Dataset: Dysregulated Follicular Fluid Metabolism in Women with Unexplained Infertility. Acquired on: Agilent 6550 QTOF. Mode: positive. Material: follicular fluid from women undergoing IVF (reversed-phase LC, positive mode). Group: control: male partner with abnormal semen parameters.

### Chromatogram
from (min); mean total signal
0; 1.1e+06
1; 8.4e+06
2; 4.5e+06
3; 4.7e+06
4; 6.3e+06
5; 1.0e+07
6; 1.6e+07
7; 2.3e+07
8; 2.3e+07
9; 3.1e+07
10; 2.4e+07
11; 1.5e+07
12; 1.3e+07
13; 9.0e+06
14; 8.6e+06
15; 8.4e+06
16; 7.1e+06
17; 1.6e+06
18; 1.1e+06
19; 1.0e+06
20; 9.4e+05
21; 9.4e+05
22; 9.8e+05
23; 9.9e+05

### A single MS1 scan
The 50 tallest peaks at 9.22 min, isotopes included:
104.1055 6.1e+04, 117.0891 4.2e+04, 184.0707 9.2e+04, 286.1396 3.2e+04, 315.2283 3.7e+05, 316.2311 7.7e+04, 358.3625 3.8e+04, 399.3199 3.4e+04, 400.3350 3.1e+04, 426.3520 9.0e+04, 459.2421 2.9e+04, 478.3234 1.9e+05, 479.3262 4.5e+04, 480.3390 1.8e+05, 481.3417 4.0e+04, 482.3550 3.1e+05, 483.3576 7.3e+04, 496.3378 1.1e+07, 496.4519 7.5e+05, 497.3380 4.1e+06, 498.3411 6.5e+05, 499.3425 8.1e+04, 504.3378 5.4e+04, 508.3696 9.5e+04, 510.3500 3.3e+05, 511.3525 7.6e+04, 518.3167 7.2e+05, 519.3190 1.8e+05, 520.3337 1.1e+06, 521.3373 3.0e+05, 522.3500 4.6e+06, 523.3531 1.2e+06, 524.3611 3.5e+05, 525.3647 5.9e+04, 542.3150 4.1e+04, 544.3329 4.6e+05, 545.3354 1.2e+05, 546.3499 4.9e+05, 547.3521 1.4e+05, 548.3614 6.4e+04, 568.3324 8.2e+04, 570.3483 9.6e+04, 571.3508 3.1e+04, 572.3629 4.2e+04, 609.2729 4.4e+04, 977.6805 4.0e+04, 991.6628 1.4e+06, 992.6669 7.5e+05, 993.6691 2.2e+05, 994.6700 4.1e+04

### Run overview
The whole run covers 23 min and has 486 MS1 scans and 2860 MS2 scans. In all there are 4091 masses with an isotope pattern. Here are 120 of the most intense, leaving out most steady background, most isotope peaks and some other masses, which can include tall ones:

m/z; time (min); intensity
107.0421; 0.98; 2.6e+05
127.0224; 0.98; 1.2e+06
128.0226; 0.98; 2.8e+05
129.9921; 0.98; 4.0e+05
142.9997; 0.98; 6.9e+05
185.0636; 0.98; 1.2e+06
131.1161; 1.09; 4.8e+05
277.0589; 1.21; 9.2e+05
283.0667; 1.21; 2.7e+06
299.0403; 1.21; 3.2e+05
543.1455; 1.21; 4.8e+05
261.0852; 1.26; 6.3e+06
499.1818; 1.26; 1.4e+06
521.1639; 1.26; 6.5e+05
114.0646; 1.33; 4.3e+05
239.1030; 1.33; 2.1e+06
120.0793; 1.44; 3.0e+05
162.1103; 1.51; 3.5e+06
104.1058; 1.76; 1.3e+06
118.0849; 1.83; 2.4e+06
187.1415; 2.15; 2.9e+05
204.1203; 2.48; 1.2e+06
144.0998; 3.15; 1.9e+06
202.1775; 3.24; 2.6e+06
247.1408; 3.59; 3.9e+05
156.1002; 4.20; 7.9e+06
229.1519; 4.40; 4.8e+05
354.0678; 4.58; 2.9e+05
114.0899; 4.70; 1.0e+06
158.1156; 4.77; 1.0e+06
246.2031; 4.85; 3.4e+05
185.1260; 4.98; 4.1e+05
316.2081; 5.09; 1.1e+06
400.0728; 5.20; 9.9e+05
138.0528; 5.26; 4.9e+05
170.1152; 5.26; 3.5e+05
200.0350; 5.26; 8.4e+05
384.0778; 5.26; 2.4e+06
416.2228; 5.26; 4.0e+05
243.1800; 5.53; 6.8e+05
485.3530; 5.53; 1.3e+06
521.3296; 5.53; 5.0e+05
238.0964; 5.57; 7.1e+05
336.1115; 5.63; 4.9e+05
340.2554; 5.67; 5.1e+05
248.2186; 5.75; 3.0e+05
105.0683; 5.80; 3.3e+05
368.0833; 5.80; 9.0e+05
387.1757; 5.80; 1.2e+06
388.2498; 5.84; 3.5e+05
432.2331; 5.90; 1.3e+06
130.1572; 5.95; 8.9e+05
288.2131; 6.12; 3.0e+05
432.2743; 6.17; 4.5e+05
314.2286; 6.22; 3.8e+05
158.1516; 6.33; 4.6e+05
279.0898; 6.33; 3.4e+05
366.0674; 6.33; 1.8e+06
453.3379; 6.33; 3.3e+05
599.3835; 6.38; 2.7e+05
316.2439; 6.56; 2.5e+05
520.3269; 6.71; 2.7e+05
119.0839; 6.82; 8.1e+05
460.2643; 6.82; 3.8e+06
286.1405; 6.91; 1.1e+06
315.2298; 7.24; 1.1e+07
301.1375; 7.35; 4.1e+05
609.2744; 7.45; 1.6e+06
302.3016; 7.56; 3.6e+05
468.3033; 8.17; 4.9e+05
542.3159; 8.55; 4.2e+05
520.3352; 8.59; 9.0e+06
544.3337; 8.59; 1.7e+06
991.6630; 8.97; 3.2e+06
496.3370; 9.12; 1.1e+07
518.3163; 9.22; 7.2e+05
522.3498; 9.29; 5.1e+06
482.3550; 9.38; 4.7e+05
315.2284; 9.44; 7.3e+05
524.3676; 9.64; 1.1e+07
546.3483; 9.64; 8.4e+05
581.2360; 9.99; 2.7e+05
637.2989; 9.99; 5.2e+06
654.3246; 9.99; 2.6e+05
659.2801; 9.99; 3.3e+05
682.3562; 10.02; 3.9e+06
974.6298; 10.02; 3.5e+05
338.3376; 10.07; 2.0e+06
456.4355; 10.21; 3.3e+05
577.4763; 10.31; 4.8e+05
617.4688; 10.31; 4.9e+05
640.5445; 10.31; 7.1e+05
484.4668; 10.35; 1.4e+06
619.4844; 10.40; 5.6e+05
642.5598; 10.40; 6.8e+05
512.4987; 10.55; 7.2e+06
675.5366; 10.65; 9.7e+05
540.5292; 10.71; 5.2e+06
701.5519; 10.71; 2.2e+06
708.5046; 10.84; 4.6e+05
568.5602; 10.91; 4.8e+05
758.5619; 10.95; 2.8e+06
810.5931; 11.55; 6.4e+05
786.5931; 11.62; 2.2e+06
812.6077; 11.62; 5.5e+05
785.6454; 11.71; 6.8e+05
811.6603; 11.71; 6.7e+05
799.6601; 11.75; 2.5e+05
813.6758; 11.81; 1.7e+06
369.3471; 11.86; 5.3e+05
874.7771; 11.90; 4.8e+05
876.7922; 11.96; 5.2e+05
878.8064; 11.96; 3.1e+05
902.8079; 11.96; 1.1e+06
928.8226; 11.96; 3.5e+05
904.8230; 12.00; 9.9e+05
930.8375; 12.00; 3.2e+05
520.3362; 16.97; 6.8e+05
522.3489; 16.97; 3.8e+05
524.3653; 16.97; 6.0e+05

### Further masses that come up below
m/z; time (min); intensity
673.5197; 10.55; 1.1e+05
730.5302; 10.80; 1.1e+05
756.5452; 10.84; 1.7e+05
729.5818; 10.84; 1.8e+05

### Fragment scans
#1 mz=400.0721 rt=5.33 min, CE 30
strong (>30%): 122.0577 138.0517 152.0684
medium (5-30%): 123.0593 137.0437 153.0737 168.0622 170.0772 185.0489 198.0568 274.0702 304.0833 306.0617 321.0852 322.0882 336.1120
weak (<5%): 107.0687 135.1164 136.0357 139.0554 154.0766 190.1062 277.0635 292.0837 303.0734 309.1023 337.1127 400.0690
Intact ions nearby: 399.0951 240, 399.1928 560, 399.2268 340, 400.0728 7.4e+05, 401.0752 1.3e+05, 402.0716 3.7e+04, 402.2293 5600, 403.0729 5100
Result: [M+H]+ of C16H15F2N3O5S; best candidate, uncertain: COc1ccnc(CS(=O)(=O)c2nc3ccc(OC(F)F)cc3[nH]2)c1OC. Likely class: Benzimidazoles.
Possible structures for C16H15F2N3O5S [M+H]+ (probability): COc1ccnc(CS(=O)(=O)c2nc3ccc(OC(F)F)cc3[nH]2)c1OC: 0.59; other: 0.41
Assigned peaks: 336.1120 C16H16F2N3O3+ loss of O2S; 303.0734 C15H12FN2O4+ loss of CH4FNOS; 274.0702 C14H12NO5+; 185.0489 C11H6FN2+; 170.0772 C9H10F2N+; 152.0684 C8H10NO2+; 137.0437 C4H9O5+

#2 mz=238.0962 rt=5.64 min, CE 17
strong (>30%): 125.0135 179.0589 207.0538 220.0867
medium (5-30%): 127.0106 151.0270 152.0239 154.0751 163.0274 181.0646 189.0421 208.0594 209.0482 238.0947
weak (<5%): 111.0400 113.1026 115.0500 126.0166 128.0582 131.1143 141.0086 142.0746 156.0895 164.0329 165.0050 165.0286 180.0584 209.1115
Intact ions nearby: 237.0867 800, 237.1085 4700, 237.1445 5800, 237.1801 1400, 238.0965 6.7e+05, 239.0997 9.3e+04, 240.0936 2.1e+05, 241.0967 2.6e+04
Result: [M+H]+ of C13H16ClNO, probably Ketamine, CNC1(c2ccccc2Cl)CCCCC1=O. Likely class: Benzene and substituted derivatives. This scan alone may not settle the call.
Possible structures for C13H16ClNO [M+H]+ (probability): Ketamine, CNC1(c2ccccc2Cl)CCCCC1=O: 0.78; 1-(2-chlorophenyl)-2-methyliminocyclohexan-1-ol, CN=C1CCCCC1(O)c1ccccc1Cl: 0.04; other: 0.18
Assigned peaks: 238.0947 precursor; 220.0867 C13H15ClN+ loss of H2O; 152.0239 C8H7ClN+ loss of C5H10O; 125.0135 C7H6Cl+ chlorobenzyl

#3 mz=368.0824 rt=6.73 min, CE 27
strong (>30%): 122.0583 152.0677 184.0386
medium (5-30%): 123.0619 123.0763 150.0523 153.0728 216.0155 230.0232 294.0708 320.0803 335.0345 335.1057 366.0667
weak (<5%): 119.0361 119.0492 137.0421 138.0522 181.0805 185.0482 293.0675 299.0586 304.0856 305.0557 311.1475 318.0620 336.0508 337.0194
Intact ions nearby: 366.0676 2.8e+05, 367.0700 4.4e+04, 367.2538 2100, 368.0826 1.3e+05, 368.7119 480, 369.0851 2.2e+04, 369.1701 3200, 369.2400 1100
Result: Pantoprazole sulfide, COc1ccnc(CSc2nc3ccc(OC(F)F)cc3[nH]2)c1OC or a close isomer (C16H15F2N3O3S, [M+H]+). Likely class: Benzimidazoles.
Possible structures for C16H15F2N3O3S [M+H]+ (probability): Pantoprazole sulfide, COc1ccnc(CSc2nc3ccc(OC(F)F)cc3[nH]2)c1OC: 0.42; other: 0.58
Assigned peaks: 320.0803 C15H12F2N3O3+ loss of CH4S; 304.0856 C15H12F2N3O2+ loss of CH4OS; 137.0421 C5H10FOS+; 123.0763 C3H11N2O3+; 122.0583 C7H8NO+

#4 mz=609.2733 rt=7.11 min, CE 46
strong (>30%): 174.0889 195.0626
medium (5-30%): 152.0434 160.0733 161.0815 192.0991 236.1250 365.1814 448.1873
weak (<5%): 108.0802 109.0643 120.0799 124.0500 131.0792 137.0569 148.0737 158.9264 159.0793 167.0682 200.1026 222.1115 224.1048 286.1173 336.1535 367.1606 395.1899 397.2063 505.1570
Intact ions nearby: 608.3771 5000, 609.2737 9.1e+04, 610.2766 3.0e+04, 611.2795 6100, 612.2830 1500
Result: Reserpine, COC(=O)C1C2CC3c4[nH]c5cc(OC)ccc5c4CCN3CC2CC(OC(=O)c2cc(OC)c(OC)c(OC)c2)C1OC or a close isomer (C33H40N2O9, [M+H]+). Likely class: Corynanthean-type alkaloids.
Possible structures for C33H40N2O9 [M+H]+ (probability): Reserpine, COC(=O)C1C2CC3c4[nH]c5cc(OC)ccc5c4CCN3CC2CC(OC(=O)c2cc(OC)c(OC)c(OC)c2)C1OC: 0.45; Methoserpidine, COC(=O)C1C2CC3c4[nH]c5ccc(OC)cc5c4CCN3CC2CC(OC(=O)c2cc(OC)c(OC)c(OC)c2)C1OC: 0.09; other: 0.46
Assigned peaks: 448.1873 C30H26NO3+; 367.1606 C21H23N2O4+; 365.1814 C22H25N2O3+; 236.1250 C13H18NO3+; 195.0626 C10H11O4+; 174.0889 C11H12NO+; 148.0737 C9H10NO+; 120.0799 C8H10N+; 108.0802 C7H10N+

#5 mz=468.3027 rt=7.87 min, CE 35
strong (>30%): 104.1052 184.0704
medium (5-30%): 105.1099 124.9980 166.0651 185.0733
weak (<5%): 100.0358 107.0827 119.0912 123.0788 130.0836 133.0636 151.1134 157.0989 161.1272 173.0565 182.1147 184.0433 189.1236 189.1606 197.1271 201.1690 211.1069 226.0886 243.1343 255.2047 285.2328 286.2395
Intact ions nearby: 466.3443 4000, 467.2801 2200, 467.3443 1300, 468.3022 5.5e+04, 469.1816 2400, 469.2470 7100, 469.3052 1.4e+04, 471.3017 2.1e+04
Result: Lipid: LPC 14:0 (C22H46NO7P, [M+H]+).
Assigned peaks: 243.1343 C9H24O5P+; 124.9980 C2H6O4P+; 104.1052 C5H14NO+

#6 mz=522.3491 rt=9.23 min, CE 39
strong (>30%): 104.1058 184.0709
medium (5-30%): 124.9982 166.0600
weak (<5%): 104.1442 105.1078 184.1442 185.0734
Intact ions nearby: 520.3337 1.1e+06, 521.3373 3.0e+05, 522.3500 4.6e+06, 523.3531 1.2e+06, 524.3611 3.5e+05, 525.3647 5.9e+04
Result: lysophosphatidylcholine; LPC 18:1; C26H52NO7P; [M+H]+.
Assigned peaks: 184.0709 C5H15NO4P+; 124.9982 C2H6O4P+; 104.1058 C5H14NO+

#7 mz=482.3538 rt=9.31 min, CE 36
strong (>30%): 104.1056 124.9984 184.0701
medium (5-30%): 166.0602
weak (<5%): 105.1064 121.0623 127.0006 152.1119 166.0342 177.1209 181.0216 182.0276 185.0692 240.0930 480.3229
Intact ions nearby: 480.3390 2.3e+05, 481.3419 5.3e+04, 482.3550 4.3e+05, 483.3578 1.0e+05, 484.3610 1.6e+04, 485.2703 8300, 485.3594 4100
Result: Likely the lipid LPC O-16:0 (C24H52NO6P, [M+H]+).
Assigned peaks: 124.9984 C2H6O4P+; 104.1056 C5H14NO+

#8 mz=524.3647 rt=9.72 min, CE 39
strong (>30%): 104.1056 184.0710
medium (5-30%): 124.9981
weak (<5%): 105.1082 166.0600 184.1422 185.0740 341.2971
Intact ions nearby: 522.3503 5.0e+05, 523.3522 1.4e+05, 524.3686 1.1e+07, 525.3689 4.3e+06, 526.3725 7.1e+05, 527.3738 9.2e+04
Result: [M+H]+ of LPC 18:0, C26H54NO7P (rule-based lipid annotation).
Assigned peaks: 184.0710 C5H15NO4P+; 124.9981 C2H6O4P+; 104.1056 C5H14NO+

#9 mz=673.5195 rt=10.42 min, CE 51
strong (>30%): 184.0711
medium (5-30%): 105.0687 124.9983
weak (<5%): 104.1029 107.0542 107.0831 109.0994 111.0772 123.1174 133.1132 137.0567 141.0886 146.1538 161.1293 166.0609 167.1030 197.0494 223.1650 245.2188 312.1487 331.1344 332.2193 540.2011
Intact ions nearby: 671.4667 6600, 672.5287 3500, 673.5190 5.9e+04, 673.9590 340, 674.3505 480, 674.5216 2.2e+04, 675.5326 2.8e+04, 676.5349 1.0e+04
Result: [M+H]+ of SM 32:2;O2, C37H73N2O6P (rule-based lipid annotation).
Assigned peaks: 184.0711 C5H15NO4P+; 124.9983 C2H6O4P+; 105.0687 C8H9+

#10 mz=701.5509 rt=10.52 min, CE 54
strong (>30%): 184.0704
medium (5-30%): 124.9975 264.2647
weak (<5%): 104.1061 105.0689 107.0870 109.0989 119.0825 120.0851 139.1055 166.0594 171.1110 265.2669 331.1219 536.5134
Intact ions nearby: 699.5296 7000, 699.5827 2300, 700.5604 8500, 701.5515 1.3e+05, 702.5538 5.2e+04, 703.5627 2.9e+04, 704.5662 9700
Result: SM 34:2;O2, C39H77N2O6P, [M+H]+; sphingomyelin by its class-specific fragments.
Assigned peaks: 124.9975 C4HN2O3+

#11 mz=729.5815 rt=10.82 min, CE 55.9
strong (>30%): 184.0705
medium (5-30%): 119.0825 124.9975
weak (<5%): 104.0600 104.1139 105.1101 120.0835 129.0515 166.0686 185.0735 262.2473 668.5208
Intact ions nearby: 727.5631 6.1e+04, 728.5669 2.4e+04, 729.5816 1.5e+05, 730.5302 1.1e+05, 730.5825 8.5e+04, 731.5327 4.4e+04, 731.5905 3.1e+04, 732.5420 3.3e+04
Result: sphingomyelin; SM 36:2;O2; C41H81N2O6P; [M+H]+.
Assigned peaks: 124.9975 C4HN2O3+

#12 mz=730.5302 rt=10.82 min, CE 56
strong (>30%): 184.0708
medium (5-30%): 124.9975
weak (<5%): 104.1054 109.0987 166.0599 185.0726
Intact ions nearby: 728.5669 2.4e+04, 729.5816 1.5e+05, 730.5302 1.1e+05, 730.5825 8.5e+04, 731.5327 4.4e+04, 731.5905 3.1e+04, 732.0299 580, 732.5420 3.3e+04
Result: Lipid: PC 32:2 (C40H76NO8P, [M+H]+).
Assigned peaks: 184.0708 C5H15NO4P+

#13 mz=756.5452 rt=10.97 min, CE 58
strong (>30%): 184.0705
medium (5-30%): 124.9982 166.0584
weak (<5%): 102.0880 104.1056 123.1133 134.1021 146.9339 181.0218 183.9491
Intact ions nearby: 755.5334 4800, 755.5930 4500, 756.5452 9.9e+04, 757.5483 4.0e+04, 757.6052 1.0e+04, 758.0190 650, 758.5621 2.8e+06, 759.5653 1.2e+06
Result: Fragments are those of a phosphatidylcholine. Mass fits PC 34:3, C42H78NO8P, as [M+H]+.
Assigned peaks: 124.9982 C2H6O4P+

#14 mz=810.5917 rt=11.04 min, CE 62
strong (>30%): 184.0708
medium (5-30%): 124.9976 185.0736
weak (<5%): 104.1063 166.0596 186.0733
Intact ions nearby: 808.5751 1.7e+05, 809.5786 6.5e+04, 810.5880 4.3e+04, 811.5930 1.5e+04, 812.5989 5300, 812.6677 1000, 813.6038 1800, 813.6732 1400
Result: [M+H]+ of PC 38:4, C46H84NO8P (rule-based lipid annotation).
Assigned peaks: 184.0708 C5H15NO4P+

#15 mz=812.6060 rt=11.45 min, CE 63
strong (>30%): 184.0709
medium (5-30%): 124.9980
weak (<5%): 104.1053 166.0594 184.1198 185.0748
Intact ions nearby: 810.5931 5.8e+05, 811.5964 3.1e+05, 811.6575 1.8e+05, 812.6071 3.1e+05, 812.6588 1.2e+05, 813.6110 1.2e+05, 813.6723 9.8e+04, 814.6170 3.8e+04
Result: Fragments are those of a phosphatidylcholine. Mass fits PC 38:3, C46H86NO8P, as [M+H]+.
Assigned peaks: 184.0709 C5H15NO4P+; 124.9980 C2H6O4P+

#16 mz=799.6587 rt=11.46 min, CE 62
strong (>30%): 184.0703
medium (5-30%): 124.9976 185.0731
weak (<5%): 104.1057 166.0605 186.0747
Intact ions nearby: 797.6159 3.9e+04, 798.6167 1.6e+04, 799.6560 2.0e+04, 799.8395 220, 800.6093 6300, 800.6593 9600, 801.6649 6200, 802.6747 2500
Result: SM 41:2;O2, C46H91N2O6P, [M+H]+; sphingomyelin by its class-specific fragments.
Assigned peaks: 124.9976 C4HN2O3+

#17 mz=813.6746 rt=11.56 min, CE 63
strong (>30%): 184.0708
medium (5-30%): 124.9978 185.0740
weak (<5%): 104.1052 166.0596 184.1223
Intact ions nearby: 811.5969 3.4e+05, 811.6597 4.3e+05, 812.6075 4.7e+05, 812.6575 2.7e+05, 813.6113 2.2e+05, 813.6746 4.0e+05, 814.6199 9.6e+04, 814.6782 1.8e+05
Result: Level 3: SM 42:2;O2 | C47H93N2O6P | [M+H]+.
Assigned peaks: 184.0708 C5H15NO4P+

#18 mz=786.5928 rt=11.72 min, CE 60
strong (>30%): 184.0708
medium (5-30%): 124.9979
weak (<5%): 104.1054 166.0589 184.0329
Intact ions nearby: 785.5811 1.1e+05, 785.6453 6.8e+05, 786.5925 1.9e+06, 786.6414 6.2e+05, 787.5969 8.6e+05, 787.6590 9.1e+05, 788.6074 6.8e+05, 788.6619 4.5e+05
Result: PC 36:2, C44H84NO8P, [M+H]+; phosphatidylcholine by its class-specific fragments.
Assigned peaks: 184.0708 C5H15NO4P+; 124.9979 C2H6O4P+

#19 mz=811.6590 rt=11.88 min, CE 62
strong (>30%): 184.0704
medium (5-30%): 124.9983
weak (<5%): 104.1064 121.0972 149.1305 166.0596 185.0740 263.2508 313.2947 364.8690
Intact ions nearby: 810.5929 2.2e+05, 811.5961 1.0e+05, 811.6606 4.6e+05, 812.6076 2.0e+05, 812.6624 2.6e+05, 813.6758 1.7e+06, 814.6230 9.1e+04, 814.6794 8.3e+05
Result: sphingomyelin; SM 42:3;O2; C47H91N2O6P; [M+H]+. Only the total of carbons and double bonds is known.
Assigned peaks: 124.9983 C2H6O4P+

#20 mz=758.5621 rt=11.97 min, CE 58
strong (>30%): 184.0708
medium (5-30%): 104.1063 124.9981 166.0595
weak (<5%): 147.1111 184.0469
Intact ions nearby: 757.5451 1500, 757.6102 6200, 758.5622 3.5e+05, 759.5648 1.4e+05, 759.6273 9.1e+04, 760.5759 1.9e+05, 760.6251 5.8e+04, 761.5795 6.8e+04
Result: Level 3: PC 34:2 | C42H80NO8P | [M+H]+.
Assigned peaks: 184.0708 C5H15NO4P+; 124.9981 C2H6O4P+; 104.1063 C5H14NO+

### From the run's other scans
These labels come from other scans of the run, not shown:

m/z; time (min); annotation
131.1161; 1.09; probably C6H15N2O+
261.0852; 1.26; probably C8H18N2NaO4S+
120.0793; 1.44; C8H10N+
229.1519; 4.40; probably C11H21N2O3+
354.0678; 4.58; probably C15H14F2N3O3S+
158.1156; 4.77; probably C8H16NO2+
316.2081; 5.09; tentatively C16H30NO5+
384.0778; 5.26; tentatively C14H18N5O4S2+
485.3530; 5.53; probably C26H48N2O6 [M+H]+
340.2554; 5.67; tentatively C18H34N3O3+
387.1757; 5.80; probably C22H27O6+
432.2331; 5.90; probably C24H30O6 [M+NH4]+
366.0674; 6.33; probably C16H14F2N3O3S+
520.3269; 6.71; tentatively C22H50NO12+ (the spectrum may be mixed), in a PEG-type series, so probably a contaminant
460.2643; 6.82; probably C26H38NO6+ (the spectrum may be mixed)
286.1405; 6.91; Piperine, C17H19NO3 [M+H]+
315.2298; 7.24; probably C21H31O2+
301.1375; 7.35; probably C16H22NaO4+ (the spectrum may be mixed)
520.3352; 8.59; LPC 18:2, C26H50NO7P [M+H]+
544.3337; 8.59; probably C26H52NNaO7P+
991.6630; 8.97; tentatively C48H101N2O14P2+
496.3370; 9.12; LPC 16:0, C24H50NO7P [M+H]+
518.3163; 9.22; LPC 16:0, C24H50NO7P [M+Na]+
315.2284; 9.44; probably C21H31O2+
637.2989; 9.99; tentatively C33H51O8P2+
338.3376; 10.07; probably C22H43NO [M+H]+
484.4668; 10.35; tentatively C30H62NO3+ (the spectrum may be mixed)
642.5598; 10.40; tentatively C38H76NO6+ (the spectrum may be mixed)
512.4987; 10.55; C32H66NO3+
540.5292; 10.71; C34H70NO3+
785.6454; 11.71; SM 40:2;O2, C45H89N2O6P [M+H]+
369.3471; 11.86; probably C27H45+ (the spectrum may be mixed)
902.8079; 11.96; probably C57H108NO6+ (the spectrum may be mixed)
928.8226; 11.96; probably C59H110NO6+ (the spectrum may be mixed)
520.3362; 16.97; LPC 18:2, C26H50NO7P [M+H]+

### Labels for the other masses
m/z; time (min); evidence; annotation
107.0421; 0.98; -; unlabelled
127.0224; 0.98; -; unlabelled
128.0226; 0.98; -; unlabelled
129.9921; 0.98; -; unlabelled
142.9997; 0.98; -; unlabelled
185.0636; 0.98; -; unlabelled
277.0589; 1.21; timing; probably [M+K]+ of the molecule that gives 261.0852 (C8H18N2O4S)
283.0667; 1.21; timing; probably [M+2Na-H]+ of the molecule that gives 261.0852 (C8H18N2O4S)
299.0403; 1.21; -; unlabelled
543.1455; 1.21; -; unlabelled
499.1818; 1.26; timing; probably [2M+Na]+ of the molecule that gives 261.0852 (C8H18N2O4S)
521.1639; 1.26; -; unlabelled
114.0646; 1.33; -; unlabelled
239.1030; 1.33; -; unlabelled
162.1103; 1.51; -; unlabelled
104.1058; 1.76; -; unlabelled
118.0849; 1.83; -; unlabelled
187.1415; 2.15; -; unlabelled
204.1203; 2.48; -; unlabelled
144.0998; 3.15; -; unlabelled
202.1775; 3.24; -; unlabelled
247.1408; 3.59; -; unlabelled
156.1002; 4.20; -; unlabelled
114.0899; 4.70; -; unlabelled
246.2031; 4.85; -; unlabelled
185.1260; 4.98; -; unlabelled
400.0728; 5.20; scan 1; tentatively COc1ccnc(CS(=O)(=O)c2nc3ccc(OC(F)F)cc3[nH]2)c1OC, C16H15F2N3O5S [M+H]+
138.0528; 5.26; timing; probably an in-source fragment of the molecule that gives 400.0728 (C16H15F2N3O5S)
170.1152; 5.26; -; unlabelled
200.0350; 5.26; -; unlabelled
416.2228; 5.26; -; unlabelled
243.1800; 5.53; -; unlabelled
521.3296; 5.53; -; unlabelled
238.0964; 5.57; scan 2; likely Ketamine, C13H16ClNO [M+H]+
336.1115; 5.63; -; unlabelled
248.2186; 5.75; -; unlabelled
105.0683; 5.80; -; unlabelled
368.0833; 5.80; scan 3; Pantoprazole sulfide or an isomer, C16H15F2N3O3S [M+H]+
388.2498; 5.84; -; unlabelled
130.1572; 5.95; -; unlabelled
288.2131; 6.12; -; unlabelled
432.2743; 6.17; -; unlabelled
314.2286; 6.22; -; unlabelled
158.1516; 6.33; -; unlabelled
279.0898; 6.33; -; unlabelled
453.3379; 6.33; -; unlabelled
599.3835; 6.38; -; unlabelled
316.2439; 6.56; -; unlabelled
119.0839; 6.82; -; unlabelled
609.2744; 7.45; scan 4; Reserpine or an isomer, C33H40N2O9 [M+H]+, often an added standard
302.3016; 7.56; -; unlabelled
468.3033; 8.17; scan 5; LPC 14:0, C22H46NO7P [M+H]+
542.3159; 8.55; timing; probably [M+Na]+ of the molecule that gives 520.3352 (LPC 18:2)
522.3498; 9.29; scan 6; LPC 18:1, C26H52NO7P [M+H]+
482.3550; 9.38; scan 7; likely LPC O-16:0, C24H52NO6P [M+H]+
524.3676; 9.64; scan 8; LPC 18:0, C26H54NO7P [M+H]+
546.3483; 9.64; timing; probably [M+Na]+ of the molecule that gives 524.3676 (LPC 18:0)
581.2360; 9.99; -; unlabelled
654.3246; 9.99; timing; probably [M+NH4]+ of the molecule that gives 637.2989 (tentatively C33H50O8P2)
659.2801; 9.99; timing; probably [M+Na]+ of the molecule that gives 637.2989 (tentatively C33H50O8P2)
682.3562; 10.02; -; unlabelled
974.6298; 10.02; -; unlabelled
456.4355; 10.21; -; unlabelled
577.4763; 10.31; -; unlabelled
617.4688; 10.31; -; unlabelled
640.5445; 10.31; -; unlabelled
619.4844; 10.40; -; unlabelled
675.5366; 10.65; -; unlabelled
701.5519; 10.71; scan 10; SM 34:2;O2, C39H77N2O6P [M+H]+
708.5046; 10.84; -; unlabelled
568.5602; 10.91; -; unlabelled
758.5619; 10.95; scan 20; PC 34:2, C42H80NO8P [M+H]+
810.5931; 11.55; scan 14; PC 38:4, C46H84NO8P [M+H]+
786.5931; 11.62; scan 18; PC 36:2, C44H84NO8P [M+H]+
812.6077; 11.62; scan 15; PC 38:3, C46H86NO8P [M+H]+
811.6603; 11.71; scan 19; SM 42:3;O2, C47H91N2O6P [M+H]+
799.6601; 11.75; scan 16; SM 41:2;O2, C46H91N2O6P [M+H]+
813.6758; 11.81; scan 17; SM 42:2;O2, C47H93N2O6P [M+H]+
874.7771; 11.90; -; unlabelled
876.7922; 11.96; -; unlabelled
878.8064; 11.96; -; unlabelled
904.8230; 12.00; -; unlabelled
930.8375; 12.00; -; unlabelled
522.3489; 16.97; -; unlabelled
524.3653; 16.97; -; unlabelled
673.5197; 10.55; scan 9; SM 32:2;O2, C37H73N2O6P [M+H]+
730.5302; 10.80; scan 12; PC 32:2, C40H76NO8P [M+H]+
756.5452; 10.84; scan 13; PC 34:3, C42H78NO8P [M+H]+
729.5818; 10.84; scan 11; SM 36:2;O2, C41H81N2O6P [M+H]+

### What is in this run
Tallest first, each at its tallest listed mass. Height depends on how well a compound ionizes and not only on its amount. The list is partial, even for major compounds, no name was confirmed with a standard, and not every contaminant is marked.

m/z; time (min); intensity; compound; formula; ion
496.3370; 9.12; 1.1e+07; LPC 16:0; C24H50NO7P; [M+H]+
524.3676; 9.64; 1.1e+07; LPC 18:0; C26H54NO7P; [M+H]+
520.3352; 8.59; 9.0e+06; LPC 18:2; C26H50NO7P; [M+H]+
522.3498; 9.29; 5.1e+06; LPC 18:1; C26H52NO7P; [M+H]+
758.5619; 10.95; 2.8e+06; PC 34:2; C42H80NO8P; [M+H]+
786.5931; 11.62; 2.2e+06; PC 36:2; C44H84NO8P; [M+H]+
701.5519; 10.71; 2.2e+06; SM 34:2;O2; C39H77N2O6P; [M+H]+
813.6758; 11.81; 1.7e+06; SM 42:2;O2; C47H93N2O6P; [M+H]+
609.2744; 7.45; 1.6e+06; Reserpine or an isomer, often an added standard; C33H40N2O9; [M+H]+
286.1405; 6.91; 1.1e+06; Piperine; C17H19NO3; [M+H]+
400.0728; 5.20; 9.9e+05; tentatively COc1ccnc(CS(=O)(=O)c2nc3ccc(OC(F)F)cc3[nH]2)c1OC; C16H15F2N3O5S; [M+H]+
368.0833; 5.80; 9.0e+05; Pantoprazole sulfide or an isomer; C16H15F2N3O3S; [M+H]+
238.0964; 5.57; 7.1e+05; likely Ketamine; C13H16ClNO; [M+H]+
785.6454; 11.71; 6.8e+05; SM 40:2;O2; C45H89N2O6P; [M+H]+
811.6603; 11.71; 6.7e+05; SM 42:3;O2; C47H91N2O6P; [M+H]+
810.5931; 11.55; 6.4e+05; PC 38:4; C46H84NO8P; [M+H]+
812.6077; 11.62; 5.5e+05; PC 38:3; C46H86NO8P; [M+H]+
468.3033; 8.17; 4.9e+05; LPC 14:0; C22H46NO7P; [M+H]+
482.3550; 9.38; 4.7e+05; likely LPC O-16:0; C24H52NO6P; [M+H]+
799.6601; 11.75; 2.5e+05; SM 41:2;O2; C46H91N2O6P; [M+H]+
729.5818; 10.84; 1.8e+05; SM 36:2;O2; C41H81N2O6P; [M+H]+
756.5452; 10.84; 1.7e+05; PC 34:3; C42H78NO8P; [M+H]+
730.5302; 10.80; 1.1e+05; PC 32:2; C40H76NO8P; [M+H]+
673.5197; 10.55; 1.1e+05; SM 32:2;O2; C37H73N2O6P; [M+H]+